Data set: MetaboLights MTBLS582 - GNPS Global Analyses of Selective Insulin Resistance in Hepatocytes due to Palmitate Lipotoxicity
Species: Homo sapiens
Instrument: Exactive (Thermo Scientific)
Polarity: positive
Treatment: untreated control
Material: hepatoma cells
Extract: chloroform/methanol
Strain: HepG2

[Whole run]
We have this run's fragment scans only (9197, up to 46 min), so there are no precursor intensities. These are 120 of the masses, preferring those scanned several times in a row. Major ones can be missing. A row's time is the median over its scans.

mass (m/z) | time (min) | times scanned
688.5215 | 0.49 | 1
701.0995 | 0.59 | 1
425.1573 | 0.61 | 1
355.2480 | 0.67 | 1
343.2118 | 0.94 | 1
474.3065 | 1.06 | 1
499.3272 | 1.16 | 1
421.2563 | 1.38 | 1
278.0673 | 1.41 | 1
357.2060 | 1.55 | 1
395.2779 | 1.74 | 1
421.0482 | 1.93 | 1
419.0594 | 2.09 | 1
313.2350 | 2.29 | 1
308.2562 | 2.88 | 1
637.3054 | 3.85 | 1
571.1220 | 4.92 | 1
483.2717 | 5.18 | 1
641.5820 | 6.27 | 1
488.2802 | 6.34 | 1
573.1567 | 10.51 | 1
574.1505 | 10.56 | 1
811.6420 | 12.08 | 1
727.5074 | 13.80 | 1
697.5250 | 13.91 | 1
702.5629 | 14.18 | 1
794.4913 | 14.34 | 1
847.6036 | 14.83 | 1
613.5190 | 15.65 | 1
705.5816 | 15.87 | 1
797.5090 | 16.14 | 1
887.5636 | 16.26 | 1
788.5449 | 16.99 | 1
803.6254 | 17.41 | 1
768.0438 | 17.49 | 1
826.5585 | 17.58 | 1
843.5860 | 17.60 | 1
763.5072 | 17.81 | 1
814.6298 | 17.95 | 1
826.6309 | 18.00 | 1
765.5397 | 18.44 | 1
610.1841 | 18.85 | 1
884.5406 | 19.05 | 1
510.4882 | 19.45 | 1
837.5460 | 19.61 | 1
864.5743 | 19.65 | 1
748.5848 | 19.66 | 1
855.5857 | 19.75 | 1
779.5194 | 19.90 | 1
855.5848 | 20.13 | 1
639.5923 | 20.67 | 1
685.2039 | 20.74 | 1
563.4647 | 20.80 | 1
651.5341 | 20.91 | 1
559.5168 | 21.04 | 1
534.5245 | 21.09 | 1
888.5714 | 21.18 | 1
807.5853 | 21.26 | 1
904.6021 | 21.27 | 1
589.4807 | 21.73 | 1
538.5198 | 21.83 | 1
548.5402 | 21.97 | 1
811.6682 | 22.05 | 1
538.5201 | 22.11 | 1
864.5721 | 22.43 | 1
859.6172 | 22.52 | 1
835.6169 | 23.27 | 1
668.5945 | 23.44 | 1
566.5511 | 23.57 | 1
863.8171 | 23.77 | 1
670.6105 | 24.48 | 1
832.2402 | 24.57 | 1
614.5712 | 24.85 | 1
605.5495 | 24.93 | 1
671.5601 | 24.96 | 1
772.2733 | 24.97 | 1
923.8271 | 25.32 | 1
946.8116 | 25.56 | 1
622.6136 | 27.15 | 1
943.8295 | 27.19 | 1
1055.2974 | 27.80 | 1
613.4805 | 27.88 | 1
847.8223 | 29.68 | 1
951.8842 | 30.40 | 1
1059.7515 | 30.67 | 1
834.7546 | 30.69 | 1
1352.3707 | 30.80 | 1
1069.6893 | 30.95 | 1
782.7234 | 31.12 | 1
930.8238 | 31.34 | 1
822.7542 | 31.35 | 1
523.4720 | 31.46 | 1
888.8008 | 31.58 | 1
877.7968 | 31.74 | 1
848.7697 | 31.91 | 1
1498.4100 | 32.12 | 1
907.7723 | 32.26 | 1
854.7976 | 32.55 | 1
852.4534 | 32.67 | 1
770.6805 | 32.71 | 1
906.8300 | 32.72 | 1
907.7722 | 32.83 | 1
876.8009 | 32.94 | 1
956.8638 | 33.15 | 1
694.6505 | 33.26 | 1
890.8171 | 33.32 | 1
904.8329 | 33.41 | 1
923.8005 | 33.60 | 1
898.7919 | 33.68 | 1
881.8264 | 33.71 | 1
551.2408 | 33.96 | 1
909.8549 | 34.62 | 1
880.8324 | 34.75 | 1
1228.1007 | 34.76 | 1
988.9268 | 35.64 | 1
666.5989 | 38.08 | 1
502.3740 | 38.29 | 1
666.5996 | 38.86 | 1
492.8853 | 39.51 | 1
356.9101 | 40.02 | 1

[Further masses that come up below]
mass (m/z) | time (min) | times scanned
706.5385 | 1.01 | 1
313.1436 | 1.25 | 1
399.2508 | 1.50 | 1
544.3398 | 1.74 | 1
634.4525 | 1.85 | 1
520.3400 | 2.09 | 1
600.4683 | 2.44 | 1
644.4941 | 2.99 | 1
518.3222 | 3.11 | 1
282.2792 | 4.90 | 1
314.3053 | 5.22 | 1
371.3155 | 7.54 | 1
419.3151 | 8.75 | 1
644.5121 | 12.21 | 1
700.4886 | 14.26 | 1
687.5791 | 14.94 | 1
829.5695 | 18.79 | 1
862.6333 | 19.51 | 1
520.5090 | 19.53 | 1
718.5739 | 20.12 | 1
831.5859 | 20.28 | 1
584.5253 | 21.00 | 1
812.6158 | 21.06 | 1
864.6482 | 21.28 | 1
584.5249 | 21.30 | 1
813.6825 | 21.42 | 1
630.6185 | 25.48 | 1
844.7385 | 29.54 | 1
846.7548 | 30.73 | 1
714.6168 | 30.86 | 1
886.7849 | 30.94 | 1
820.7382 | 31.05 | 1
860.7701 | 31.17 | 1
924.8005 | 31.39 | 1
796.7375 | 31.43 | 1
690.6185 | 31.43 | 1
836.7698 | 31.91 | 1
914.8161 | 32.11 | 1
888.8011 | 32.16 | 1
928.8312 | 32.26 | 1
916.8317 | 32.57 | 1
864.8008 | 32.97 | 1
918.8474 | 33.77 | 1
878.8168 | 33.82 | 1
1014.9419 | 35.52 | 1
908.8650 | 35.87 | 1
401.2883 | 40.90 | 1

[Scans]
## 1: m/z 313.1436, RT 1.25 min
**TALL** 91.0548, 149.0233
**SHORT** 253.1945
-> Likely Benzyl butyl phthalate, CCCCOC(=O)c1ccccc1C(=O)OCc1ccccc1 or a close isomer (C19H20O4, [M+H]+). Likely class: Benzene and substituted derivatives.
Peak formulas, by exact mass:
  149.0233 = C8H5O3+ (C11H16O lost)
  91.0548 = C7H7+

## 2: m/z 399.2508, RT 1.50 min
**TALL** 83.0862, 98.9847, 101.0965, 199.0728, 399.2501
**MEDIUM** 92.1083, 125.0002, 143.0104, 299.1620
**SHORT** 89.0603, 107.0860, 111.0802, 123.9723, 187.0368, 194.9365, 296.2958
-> [M+H]+ of C18H39O7P, probably Tri(butoxyethyl)phosphate, CCCCOCCOP(=O)(OCCOCCCC)OCCOCCCC. Likely class: Organic phosphoric acids and derivatives.
Peak formulas, by exact mass:
  399.2501 = precursor
  299.1620 = C12H28O6P+ (C6H12O lost)
  199.0728 = C6H16O5P+
  143.0104 = C2H8O5P+
  125.0002 = C2H6O4P+
  101.0965 = C6H13O+
  98.9847 = H4O4P+
  83.0862 = C6H11+
Structure candidates for C18H39O7P [M+H]+, most likely first:
  Tri(butoxyethyl)phosphate, CCCCOCCOP(=O)(OCCOCCCC)OCCOCCCC, p=88%
  other, p=12%

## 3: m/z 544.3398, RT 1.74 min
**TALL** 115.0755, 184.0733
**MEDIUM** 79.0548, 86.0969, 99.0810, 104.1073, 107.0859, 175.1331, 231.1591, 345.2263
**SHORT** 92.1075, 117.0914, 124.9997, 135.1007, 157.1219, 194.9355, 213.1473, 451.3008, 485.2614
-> LPC 20:4, C28H50NO7P, [M+H]+; lysophosphatidylcholine by its class-specific fragments. The chain is known only by its carbons and double bonds.
Peak formulas, by exact mass:
  231.1591 = C12H23O4+
  184.0733 = C5H15NO4P+
  175.1331 = C9H19O3+
  115.0755 = C6H11O2+
  107.0859 = C8H11+
  104.1073 = C5H14NO+
  99.0810 = C6H11O+
  86.0969 = C5H12N+
  79.0548 = C6H7+

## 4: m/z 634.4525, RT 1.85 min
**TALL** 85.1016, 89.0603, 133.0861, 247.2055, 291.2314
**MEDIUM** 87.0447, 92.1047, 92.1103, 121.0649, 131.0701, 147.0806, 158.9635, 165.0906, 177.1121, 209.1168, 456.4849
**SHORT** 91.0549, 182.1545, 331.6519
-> Tentatively Nonoxynol-9, CCCCCCCCCc1ccc(OCCOCCOCCOCCOCCOCCOCCOCCOCCO)cc1 (C33H60O10, [M+NH4]+).
Peak formulas, by exact mass:
  182.1545 = C11H20NO+
  177.1121 = C8H17O4+
  165.0906 = C10H13O2+
  147.0806 = C10H11O+
  133.0861 = C6H13O3+
  131.0701 = C6H11O3+
  121.0649 = C8H9O+
  91.0549 = C7H7+
  89.0603 = C4H9O2+
  87.0447 = C4H7O2+
  85.1016 = C6H13+
Structure candidates for C33H60O10 [M+NH4]+, most likely first:
  Nonoxynol-9, CCCCCCCCCc1ccc(OCCOCCOCCOCCOCCOCCOCCOCCOCCO)cc1, p=52%
  CCCCCCC(C)(C)c1ccc(OCCOCCOCCOCCOCCOCCOCCOCCOCCO)cc1, p=8%
  CCC(C)CC(C)(CC)c1ccc(OCCOCCOCCOCCOCCOCCOCCOCCOCCO)cc1, p=6%
  CCC(C)CCC(CC)c1ccc(OCCOCCOCCOCCOCCOCCOCCOCCOCCO)cc1, p=6%
  other, p=28%

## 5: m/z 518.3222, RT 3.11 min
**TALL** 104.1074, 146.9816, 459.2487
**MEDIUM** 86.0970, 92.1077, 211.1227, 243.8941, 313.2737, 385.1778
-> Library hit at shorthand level: LPC 16:0 | C24H50NO7P | [M+Na]+. Class: lysophosphatidylcholine.
Peak formulas, by exact mass:
  459.2487 = C21H41NaO7P+ (C3H9N lost)
  146.9816 = C2H5NaO4P+
  104.1074 = C5H14NO+
  86.0970 = C5H12N+

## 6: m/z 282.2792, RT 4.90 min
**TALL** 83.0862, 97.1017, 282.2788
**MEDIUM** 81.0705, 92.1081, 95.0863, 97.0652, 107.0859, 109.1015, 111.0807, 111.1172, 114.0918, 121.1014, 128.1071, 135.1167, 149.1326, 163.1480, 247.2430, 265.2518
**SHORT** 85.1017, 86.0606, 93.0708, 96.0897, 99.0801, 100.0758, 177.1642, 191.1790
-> A weak lead: FA 18:1 amide, C18H35NO, [M+H]+.
Peak formulas, by exact mass:
  282.2788 = precursor
  247.2430 = C18H31+ (H2O + NH3 lost)
  149.1326 = C11H17+
  135.1167 = C10H15+
  128.1071 = C7H14NO+ (C11H22 lost)
  121.1014 = C9H13+
  114.0918 = C6H12NO+ (C12H24 lost)
  111.1172 = C8H15+ (C10H21NO lost)
  111.0807 = C7H11O+ (C11H25N lost)
  109.1015 = C8H13+ (C10H23NO lost)
  107.0859 = C8H11+
  100.0758 = C5H10NO+ (C13H26 lost)
  99.0801 = C6H11O+ (C12H25N lost)
  97.1017 = C7H13+ (C11H23NO lost)
  97.0652 = C6H9O+ (C12H27N lost)
  95.0863 = C7H11+ (C11H25NO lost)
  93.0708 = C7H9+
  86.0606 = C4H8NO+ (C14H28 lost)
  85.1017 = C6H13+ (C12H23NO lost)
  83.0862 = C6H11+ (C12H25NO lost)
  81.0705 = C6H9+

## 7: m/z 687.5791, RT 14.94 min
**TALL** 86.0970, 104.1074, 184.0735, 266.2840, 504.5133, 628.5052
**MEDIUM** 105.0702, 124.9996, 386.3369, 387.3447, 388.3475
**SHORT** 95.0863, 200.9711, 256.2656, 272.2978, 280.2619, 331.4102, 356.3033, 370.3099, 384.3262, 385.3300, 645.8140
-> Likely the lipid SM 34:0;O2 (C39H81N2O6P, [M+H-H2O]+).

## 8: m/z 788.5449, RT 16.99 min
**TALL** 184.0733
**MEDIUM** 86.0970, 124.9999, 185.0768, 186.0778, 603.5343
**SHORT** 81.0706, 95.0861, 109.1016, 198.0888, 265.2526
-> Likely the lipid PS 36:2 (C42H78NO10P, [M+H]+).
Peak formulas, by exact mass:
  184.0733 = C5H15NO4P+
  124.9999 = C2H6O4P+
  86.0970 = C5H12N+

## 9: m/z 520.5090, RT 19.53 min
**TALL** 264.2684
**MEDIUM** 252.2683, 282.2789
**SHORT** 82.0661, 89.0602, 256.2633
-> ceramide; Cer 18:1;O2/16:0; C34H67NO3; [M+H-H2O]+.

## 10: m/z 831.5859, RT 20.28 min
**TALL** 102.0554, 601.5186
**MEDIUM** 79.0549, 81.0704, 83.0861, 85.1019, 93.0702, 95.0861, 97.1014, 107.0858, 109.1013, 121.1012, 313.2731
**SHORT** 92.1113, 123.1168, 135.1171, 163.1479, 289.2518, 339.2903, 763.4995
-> A weak lead: PS 38:3, C44H80NO10P, [M+NH4]+.
Peak formulas, by exact mass:
  601.5186 = C34H69N2O6+
  121.1012 = C9H13+
  109.1013 = C8H13+
  107.0858 = C8H11+
  102.0554 = C4H8NO2+
  97.1014 = C7H13+
  95.0861 = C7H11+
  93.0702 = C7H9+
  85.1019 = C6H13+
  83.0861 = C6H11+
  81.0704 = C6H9+
  79.0549 = C6H7+

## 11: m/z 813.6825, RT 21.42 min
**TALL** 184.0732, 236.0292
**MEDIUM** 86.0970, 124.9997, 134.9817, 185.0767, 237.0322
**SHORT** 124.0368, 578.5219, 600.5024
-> Lipid: SM 42:2;O2 (C47H93N2O6P, [M+H]+).
Peak formulas, by exact mass:
  184.0732 = C5H15NO4P+
  124.9997 = C2H6O4P+
  86.0970 = C5H12N+

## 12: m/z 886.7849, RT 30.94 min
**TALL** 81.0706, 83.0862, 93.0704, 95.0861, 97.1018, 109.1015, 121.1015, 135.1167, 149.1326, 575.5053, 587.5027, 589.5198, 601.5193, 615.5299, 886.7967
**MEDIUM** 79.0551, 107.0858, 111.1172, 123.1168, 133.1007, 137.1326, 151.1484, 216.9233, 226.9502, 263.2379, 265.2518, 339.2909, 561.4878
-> triacylglycerol; TG 53:4; C56H100O6; [M+NH4]+. Only the total of carbons and double bonds is known.
Peak formulas, by exact mass:
  886.7967 = precursor
  601.5193 = C39H69O4+
  589.5198 = C38H69O4+
  575.5053 = C37H67O4+
  339.2909 = C21H39O3+
  263.2379 = C18H31O+
  151.1484 = C11H19+
  149.1326 = C11H17+
  137.1326 = C10H17+
  135.1167 = C10H15+
  133.1007 = C10H13+
  123.1168 = C9H15+
  121.1015 = C9H13+
  111.1172 = C8H15+
  109.1015 = C8H13+
  107.0858 = C8H11+
  97.1018 = C7H13+
  95.0861 = C7H11+
  93.0704 = C7H9+
  83.0862 = C6H11+
  81.0706 = C6H9+
  79.0551 = C6H7+

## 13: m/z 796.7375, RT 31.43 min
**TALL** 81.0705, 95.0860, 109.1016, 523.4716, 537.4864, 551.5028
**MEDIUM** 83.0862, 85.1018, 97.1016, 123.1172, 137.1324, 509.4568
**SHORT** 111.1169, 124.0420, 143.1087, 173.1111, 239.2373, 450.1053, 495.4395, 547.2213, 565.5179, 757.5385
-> triacylglycerol; TG 46:0; C49H94O6; [M+NH4]+. Sum composition; the individual chains are not resolved.
Peak formulas, by exact mass:
  509.4568 = C32H61O4+
  239.2373 = C16H31O+
  137.1324 = C10H17+
  123.1172 = C9H15+
  109.1016 = C8H13+
  97.1016 = C7H13+
  95.0860 = C7H11+
  85.1018 = C6H13+
  83.0862 = C6H11+
  81.0705 = C6H9+

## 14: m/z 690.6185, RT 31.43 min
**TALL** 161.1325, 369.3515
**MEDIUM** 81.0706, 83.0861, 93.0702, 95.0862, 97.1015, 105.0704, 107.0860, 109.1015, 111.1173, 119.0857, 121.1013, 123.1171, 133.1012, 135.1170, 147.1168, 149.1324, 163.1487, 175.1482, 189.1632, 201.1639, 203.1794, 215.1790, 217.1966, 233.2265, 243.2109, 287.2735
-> Level 3: CE 20:4 | C47H76O2 | [M+NH4]+.
Peak formulas, by exact mass:
  287.2735 = C21H35+
  243.2109 = C18H27+
  233.2265 = C17H29+
  217.1966 = C16H25+
  203.1794 = C15H23+
  201.1639 = C15H21+
  175.1482 = C13H19+
  163.1487 = C12H19+
  161.1325 = C12H17+
  149.1324 = C11H17+
  147.1168 = C11H15+
  135.1170 = C10H15+
  133.1012 = C10H13+
  123.1171 = C9H15+
  121.1013 = C9H13+
  119.0857 = C9H11+
  111.1173 = C8H15+
  109.1015 = C8H13+
  107.0860 = C8H11+
  105.0704 = C8H9+
  97.1015 = C7H13+
  95.0862 = C7H11+
  93.0702 = C7H9+
  83.0861 = C6H11+
  81.0706 = C6H9+

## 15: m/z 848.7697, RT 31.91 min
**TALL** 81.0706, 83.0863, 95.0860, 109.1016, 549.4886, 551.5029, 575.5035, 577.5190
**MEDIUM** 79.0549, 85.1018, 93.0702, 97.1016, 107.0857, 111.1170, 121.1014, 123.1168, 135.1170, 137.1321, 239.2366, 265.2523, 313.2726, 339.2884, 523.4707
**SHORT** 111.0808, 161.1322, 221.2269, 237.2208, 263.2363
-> [M+NH4]+ of TG 50:2, C53H98O6 (rule-based lipid annotation). Sum composition; the individual chains are not resolved.
Peak formulas, by exact mass:
  549.4886 = C35H65O4+
  137.1321 = C10H17+
  135.1170 = C10H15+
  123.1168 = C9H15+
  121.1014 = C9H13+
  111.1170 = C8H15+
  109.1016 = C8H13+
  107.0857 = C8H11+
  97.1016 = C7H13+
  95.0860 = C7H11+
  93.0702 = C7H9+
  85.1018 = C6H13+
  83.0863 = C6H11+
  81.0706 = C6H9+
  79.0549 = C6H7+

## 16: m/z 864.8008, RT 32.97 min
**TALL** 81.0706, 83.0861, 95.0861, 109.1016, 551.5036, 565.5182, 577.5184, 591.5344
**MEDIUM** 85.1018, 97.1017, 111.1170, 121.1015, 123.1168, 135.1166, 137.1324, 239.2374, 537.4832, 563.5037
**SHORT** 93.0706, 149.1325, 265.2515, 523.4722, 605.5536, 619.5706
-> [M+NH4]+ of TG 51:1, C54H102O6 (rule-based lipid annotation). Only the total of carbons and double bonds is known.
Peak formulas, by exact mass:
  563.5037 = C36H67O4+
  551.5036 = C35H67O4+
  239.2374 = C16H31O+
  137.1324 = C10H17+
  135.1166 = C10H15+
  123.1168 = C9H15+
  121.1015 = C9H13+
  111.1170 = C8H15+
  109.1016 = C8H13+
  97.1017 = C7H13+
  95.0861 = C7H11+
  85.1018 = C6H13+
  83.0861 = C6H11+
  81.0706 = C6H9+

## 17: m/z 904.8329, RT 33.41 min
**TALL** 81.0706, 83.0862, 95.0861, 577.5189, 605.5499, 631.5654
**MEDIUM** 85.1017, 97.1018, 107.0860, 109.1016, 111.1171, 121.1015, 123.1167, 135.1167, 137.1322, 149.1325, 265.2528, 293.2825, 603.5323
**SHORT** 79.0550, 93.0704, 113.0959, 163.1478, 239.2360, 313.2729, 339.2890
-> [M+NH4]+ of TG 54:2, C57H106O6 (rule-based lipid annotation). Only the total of carbons and double bonds is known.
Peak formulas, by exact mass:
  265.2528 = C18H33O+
  149.1325 = C11H17+
  137.1322 = C10H17+
  135.1167 = C10H15+
  123.1167 = C9H15+
  121.1015 = C9H13+
  111.1171 = C8H15+
  109.1016 = C8H13+
  107.0860 = C8H11+
  97.1018 = C7H13+
  95.0861 = C7H11+
  85.1017 = C6H13+
  83.0862 = C6H11+
  81.0706 = C6H9+

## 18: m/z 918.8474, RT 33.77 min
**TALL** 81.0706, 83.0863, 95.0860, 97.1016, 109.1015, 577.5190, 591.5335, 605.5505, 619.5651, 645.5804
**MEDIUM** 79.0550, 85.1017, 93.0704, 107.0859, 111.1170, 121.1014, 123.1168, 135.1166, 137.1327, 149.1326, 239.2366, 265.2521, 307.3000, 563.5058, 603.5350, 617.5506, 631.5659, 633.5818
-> triacylglycerol; TG 55:2; C58H108O6; [M+NH4]+.
Peak formulas, by exact mass:
  617.5506 = C40H73O4+
  603.5350 = C39H71O4+
  563.5058 = C36H67O4+
  307.3000 = C21H39O+
  149.1326 = C11H17+
  137.1327 = C10H17+
  135.1166 = C10H15+
  123.1168 = C9H15+
  121.1014 = C9H13+
  111.1170 = C8H15+
  109.1015 = C8H13+
  107.0859 = C8H11+
  97.1016 = C7H13+
  95.0860 = C7H11+
  93.0704 = C7H9+
  85.1017 = C6H13+
  83.0863 = C6H11+
  81.0706 = C6H9+
  79.0550 = C6H7+

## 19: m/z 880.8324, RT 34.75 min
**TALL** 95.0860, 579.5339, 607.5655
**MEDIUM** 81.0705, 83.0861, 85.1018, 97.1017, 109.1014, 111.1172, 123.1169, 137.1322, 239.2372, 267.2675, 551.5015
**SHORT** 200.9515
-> triacylglycerol; TG 52:0; C55H106O6; [M+NH4]+.
Peak formulas, by exact mass:
  239.2372 = C16H31O+
  137.1322 = C10H17+
  123.1169 = C9H15+
  111.1172 = C8H15+
  109.1014 = C8H13+
  97.1017 = C7H13+
  95.0860 = C7H11+
  85.1018 = C6H13+
  83.0861 = C6H11+
  81.0705 = C6H9+

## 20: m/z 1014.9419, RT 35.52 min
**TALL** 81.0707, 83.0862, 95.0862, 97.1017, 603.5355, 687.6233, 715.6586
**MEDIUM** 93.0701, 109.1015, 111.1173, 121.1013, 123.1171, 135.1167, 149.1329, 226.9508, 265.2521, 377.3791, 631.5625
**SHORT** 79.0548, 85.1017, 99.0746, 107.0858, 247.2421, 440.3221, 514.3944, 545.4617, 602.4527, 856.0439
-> Level 3: TG 62:3 | C65H120O6 | [M+NH4]+. Only the total of carbons and double bonds is known.
Peak formulas, by exact mass:
  603.5355 = C39H71O4+
  377.3791 = C26H49O+
  247.2421 = C18H31+
  149.1329 = C11H17+
  135.1167 = C10H15+
  123.1171 = C9H15+
  121.1013 = C9H13+
  111.1173 = C8H15+
  109.1015 = C8H13+
  107.0858 = C8H11+
  97.1017 = C7H13+
  95.0862 = C7H11+
  93.0701 = C7H9+
  85.1017 = C6H13+
  83.0862 = C6H11+
  81.0707 = C6H9+
  79.0548 = C6H7+

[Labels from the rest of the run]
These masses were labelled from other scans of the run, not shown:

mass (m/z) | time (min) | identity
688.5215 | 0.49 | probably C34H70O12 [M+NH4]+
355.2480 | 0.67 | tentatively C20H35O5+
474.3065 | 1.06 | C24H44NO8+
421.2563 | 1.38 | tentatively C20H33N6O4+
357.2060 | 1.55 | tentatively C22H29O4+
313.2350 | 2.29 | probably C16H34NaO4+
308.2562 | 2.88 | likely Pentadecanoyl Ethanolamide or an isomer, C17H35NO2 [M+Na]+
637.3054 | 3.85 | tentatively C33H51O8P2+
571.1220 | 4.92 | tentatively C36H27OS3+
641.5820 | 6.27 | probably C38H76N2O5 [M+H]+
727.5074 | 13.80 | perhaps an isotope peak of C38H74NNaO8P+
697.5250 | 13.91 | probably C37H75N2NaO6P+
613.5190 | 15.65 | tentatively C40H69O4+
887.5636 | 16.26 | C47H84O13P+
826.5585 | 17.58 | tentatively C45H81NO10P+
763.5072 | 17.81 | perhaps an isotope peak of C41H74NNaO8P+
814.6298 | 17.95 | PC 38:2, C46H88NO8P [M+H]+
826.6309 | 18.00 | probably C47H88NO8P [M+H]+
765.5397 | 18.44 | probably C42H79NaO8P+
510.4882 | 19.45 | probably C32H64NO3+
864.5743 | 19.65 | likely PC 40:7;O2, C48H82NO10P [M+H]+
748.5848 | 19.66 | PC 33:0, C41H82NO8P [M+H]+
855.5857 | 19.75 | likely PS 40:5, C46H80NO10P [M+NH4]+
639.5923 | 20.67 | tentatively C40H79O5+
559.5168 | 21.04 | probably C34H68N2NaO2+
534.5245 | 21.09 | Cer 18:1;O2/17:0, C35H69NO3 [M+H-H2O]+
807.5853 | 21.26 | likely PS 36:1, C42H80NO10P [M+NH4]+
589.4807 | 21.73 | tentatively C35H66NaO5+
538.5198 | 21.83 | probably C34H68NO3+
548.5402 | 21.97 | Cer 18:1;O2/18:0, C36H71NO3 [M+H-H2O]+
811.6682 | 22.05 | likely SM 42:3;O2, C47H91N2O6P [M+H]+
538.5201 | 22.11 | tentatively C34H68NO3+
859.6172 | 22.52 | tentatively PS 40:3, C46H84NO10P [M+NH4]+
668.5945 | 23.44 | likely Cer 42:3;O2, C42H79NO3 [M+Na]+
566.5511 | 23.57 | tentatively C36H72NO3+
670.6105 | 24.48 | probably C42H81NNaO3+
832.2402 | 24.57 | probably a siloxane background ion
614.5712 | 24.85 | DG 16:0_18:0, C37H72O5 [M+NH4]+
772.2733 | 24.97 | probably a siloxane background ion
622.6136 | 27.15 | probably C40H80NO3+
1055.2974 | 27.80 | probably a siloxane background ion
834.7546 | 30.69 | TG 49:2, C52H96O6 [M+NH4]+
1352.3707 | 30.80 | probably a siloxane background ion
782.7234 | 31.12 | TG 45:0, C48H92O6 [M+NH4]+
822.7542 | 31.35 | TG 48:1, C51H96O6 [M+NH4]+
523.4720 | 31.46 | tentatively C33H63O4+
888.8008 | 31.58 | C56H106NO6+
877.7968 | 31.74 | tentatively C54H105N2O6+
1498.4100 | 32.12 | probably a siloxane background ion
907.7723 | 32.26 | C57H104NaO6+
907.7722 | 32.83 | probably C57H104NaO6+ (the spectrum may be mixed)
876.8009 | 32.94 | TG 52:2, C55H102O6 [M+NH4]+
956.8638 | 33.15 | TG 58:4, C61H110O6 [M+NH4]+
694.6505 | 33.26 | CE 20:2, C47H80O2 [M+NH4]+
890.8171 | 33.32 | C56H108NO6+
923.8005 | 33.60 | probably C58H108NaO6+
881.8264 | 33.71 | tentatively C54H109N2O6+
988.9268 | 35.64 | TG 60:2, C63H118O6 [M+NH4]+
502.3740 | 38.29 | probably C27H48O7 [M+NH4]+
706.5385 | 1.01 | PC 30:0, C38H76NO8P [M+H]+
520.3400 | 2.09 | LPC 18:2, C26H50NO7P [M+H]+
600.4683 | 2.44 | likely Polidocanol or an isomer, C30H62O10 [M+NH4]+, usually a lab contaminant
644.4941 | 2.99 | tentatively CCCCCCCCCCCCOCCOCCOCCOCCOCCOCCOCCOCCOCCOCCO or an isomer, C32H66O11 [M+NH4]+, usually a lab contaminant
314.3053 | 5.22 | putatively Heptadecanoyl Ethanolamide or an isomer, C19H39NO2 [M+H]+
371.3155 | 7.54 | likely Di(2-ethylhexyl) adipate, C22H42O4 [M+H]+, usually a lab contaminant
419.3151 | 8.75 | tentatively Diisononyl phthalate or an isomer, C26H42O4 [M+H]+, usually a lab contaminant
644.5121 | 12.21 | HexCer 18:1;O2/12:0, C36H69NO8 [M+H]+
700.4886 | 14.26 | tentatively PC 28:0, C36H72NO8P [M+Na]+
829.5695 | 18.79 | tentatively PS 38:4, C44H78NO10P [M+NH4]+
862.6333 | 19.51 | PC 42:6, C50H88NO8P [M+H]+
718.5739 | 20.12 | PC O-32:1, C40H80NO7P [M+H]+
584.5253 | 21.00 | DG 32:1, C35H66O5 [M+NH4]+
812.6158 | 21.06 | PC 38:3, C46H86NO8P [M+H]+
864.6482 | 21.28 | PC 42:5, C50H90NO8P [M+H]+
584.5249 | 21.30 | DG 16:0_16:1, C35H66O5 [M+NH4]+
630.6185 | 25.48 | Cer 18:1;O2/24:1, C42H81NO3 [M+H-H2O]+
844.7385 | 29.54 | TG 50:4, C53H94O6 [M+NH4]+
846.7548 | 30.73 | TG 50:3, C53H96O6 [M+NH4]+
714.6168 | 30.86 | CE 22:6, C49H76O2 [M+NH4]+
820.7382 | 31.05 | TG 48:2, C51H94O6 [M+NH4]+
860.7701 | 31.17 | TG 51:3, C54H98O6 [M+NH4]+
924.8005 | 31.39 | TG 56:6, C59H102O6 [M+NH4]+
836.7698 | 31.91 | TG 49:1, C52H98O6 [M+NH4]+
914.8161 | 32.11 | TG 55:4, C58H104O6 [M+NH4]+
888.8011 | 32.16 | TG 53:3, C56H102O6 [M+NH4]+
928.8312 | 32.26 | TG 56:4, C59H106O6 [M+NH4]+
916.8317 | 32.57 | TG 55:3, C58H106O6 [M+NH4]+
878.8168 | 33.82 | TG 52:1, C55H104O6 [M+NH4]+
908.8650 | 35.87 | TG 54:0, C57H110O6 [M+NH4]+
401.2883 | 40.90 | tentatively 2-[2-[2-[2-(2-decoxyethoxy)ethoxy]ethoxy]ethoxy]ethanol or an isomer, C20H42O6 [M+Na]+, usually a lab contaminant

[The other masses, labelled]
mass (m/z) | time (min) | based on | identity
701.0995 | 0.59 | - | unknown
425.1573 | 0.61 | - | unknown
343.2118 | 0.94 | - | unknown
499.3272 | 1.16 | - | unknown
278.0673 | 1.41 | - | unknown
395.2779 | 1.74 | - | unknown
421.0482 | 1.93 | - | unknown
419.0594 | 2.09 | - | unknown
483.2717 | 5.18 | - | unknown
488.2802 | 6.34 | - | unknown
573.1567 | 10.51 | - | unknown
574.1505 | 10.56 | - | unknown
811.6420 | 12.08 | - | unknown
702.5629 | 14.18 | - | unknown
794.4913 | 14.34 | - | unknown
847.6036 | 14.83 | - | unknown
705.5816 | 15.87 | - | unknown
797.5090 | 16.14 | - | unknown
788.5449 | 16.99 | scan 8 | likely PS 36:2, C42H78NO10P [M+H]+
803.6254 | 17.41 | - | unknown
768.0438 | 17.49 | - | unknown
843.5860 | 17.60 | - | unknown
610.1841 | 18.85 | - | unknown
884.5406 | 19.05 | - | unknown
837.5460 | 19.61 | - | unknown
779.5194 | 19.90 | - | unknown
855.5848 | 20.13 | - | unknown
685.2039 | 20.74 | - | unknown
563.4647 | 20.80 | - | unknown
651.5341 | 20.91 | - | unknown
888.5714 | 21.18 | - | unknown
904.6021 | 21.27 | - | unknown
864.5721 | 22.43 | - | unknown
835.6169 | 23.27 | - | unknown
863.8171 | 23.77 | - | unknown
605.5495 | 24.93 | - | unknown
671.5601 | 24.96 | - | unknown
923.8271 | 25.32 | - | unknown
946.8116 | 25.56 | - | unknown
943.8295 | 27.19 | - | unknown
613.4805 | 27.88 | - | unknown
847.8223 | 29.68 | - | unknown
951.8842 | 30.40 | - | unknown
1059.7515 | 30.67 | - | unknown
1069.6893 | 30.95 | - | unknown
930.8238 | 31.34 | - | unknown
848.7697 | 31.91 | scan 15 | TG 50:2, C53H98O6 [M+NH4]+
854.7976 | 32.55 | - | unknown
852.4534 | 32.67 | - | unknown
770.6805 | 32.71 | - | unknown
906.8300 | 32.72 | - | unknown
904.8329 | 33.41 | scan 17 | TG 54:2, C57H106O6 [M+NH4]+
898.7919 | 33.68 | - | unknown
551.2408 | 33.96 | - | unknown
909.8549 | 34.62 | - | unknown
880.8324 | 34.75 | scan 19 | TG 52:0, C55H106O6 [M+NH4]+
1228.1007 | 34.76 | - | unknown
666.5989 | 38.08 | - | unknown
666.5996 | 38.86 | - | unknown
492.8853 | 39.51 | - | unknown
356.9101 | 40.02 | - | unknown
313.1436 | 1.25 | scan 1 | likely Benzyl butyl phthalate or an isomer, C19H20O4 [M+H]+, usually a lab contaminant
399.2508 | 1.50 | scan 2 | likely Tri(butoxyethyl)phosphate, C18H39O7P [M+H]+, usually a lab contaminant
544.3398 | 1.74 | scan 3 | LPC 20:4, C28H50NO7P [M+H]+
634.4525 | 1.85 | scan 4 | tentatively Nonoxynol-9, C33H60O10 [M+NH4]+, usually a lab contaminant
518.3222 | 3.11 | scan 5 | putatively LPC 16:0, C24H50NO7P [M+Na]+
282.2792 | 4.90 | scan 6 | tentatively FA 18:1 amide, C18H35NO [M+H]+, usually a lab contaminant
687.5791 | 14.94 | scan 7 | likely SM 34:0;O2, C39H81N2O6P [M+H-H2O]+
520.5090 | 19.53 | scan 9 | Cer 18:1;O2/16:0, C34H67NO3 [M+H-H2O]+
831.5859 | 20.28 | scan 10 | tentatively PS 38:3, C44H80NO10P [M+NH4]+
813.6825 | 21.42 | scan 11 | SM 42:2;O2, C47H93N2O6P [M+H]+
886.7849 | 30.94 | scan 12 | TG 53:4, C56H100O6 [M+NH4]+
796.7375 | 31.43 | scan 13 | TG 46:0, C49H94O6 [M+NH4]+
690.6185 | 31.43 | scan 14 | CE 20:4, C47H76O2 [M+NH4]+
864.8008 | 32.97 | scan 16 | TG 51:1, C54H102O6 [M+NH4]+
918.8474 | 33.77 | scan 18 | TG 55:2, C58H108O6 [M+NH4]+
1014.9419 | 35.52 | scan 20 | TG 62:3, C65H120O6 [M+NH4]+

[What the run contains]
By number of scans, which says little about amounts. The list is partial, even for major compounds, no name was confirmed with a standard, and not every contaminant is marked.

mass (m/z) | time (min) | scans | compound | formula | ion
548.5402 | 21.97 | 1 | Cer 18:1;O2/18:0 | C36H71NO3 | [M+H-H2O]+
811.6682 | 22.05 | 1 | likely SM 42:3;O2 | C47H91N2O6P | [M+H]+
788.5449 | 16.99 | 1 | likely PS 36:2 | C42H78NO10P | [M+H]+
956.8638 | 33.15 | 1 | TG 58:4 | C61H110O6 | [M+NH4]+
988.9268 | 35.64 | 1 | TG 60:2 | C63H118O6 | [M+NH4]+
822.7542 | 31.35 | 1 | TG 48:1 | C51H96O6 | [M+NH4]+
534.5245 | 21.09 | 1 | Cer 18:1;O2/17:0 | C35H69NO3 | [M+H-H2O]+
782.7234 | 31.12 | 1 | TG 45:0 | C48H92O6 | [M+NH4]+
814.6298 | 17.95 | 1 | PC 38:2 | C46H88NO8P | [M+H]+
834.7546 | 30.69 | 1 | TG 49:2 | C52H96O6 | [M+NH4]+
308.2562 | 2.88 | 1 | likely Pentadecanoyl Ethanolamide or an isomer | C17H35NO2 | [M+Na]+
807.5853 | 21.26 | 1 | likely PS 36:1 | C42H80NO10P | [M+NH4]+
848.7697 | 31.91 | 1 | TG 50:2 | C53H98O6 | [M+NH4]+
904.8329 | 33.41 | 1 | TG 54:2 | C57H106O6 | [M+NH4]+
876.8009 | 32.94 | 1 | TG 52:2 | C55H102O6 | [M+NH4]+
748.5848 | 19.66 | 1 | PC 33:0 | C41H82NO8P | [M+H]+
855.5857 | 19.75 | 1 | likely PS 40:5 | C46H80NO10P | [M+NH4]+
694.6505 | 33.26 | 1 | CE 20:2 | C47H80O2 | [M+NH4]+
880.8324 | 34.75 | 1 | TG 52:0 | C55H106O6 | [M+NH4]+
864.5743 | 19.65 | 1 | likely PC 40:7;O2 | C48H82NO10P | [M+H]+
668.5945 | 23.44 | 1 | likely Cer 42:3;O2 | C42H79NO3 | [M+Na]+
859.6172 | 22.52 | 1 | tentatively PS 40:3 | C46H84NO10P | [M+NH4]+
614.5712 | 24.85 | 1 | DG 16:0_18:0 | C37H72O5 | [M+NH4]+
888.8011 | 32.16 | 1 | TG 53:3 | C56H102O6 | [M+NH4]+
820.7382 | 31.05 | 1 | TG 48:2 | C51H94O6 | [M+NH4]+
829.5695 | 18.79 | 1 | tentatively PS 38:4 | C44H78NO10P | [M+NH4]+
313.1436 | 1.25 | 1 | likely Benzyl butyl phthalate or an isomer, usually a lab contaminant | C19H20O4 | [M+H]+
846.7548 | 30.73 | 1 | TG 50:3 | C53H96O6 | [M+NH4]+
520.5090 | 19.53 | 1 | Cer 18:1;O2/16:0 | C34H67NO3 | [M+H-H2O]+
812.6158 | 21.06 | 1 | PC 38:3 | C46H86NO8P | [M+H]+
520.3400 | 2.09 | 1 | LPC 18:2 | C26H50NO7P | [M+H]+
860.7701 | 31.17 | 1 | TG 51:3 | C54H98O6 | [M+NH4]+
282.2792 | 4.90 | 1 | tentatively FA 18:1 amide, usually a lab contaminant | C18H35NO | [M+H]+
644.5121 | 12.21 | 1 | HexCer 18:1;O2/12:0 | C36H69NO8 | [M+H]+
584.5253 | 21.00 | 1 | DG 32:1 | C35H66O5 | [M+NH4]+
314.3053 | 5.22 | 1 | putatively Heptadecanoyl Ethanolamide or an isomer | C19H39NO2 | [M+H]+
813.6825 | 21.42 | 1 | SM 42:2;O2 | C47H93N2O6P | [M+H]+
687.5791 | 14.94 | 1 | likely SM 34:0;O2 | C39H81N2O6P | [M+H-H2O]+
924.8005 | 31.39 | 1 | TG 56:6 | C59H102O6 | [M+NH4]+
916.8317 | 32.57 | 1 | TG 55:3 | C58H106O6 | [M+NH4]+
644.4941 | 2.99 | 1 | tentatively CCCCCCCCCCCCOCCOCCOCCOCCOCCOCCOCCOCCOCCOCCO or an isomer, usually a lab contaminant | C32H66O11 | [M+NH4]+
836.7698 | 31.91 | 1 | TG 49:1 | C52H98O6 | [M+NH4]+
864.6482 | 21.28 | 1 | PC 42:5 | C50H90NO8P | [M+H]+
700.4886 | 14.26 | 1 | tentatively PC 28:0 | C36H72NO8P | [M+Na]+
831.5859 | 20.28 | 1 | tentatively PS 38:3 | C44H80NO10P | [M+NH4]+
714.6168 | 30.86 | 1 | CE 22:6 | C49H76O2 | [M+NH4]+
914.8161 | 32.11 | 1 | TG 55:4 | C58H104O6 | [M+NH4]+
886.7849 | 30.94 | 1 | TG 53:4 | C56H100O6 | [M+NH4]+
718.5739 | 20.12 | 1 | PC O-32:1 | C40H80NO7P | [M+H]+
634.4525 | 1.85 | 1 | tentatively Nonoxynol-9, usually a lab contaminant | C33H60O10 | [M+NH4]+
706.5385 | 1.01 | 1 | PC 30:0 | C38H76NO8P | [M+H]+
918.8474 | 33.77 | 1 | TG 55:2 | C58H108O6 | [M+NH4]+
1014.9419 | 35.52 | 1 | TG 62:3 | C65H120O6 | [M+NH4]+
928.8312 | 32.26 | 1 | TG 56:4 | C59H106O6 | [M+NH4]+
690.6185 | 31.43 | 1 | CE 20:4 | C47H76O2 | [M+NH4]+
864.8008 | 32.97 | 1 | TG 51:1 | C54H102O6 | [M+NH4]+
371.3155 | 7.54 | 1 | likely Di(2-ethylhexyl) adipate, usually a lab contaminant | C22H42O4 | [M+H]+
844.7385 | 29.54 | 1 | TG 50:4 | C53H94O6 | [M+NH4]+
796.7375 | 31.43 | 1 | TG 46:0 | C49H94O6 | [M+NH4]+
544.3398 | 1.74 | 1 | LPC 20:4 | C28H50NO7P | [M+H]+
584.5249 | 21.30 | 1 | DG 16:0_16:1 | C35H66O5 | [M+NH4]+
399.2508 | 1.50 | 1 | likely Tri(butoxyethyl)phosphate, usually a lab contaminant | C18H39O7P | [M+H]+
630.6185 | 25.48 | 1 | Cer 18:1;O2/24:1 | C42H81NO3 | [M+H-H2O]+
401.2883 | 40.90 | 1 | tentatively 2-[2-[2-[2-(2-decoxyethoxy)ethoxy]ethoxy]ethoxy]ethanol or an isomer, usually a lab contaminant | C20H42O6 | [M+Na]+
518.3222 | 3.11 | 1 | putatively LPC 16:0 | C24H50NO7P | [M+Na]+
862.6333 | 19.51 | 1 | PC 42:6 | C50H88NO8P | [M+H]+
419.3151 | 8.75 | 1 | tentatively Diisononyl phthalate or an isomer, usually a lab contaminant | C26H42O4 | [M+H]+
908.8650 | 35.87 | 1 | TG 54:0 | C57H110O6 | [M+NH4]+
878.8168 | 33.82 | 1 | TG 52:1 | C55H104O6 | [M+NH4]+
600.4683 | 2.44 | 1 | likely Polidocanol or an isomer, usually a lab contaminant | C30H62O10 | [M+NH4]+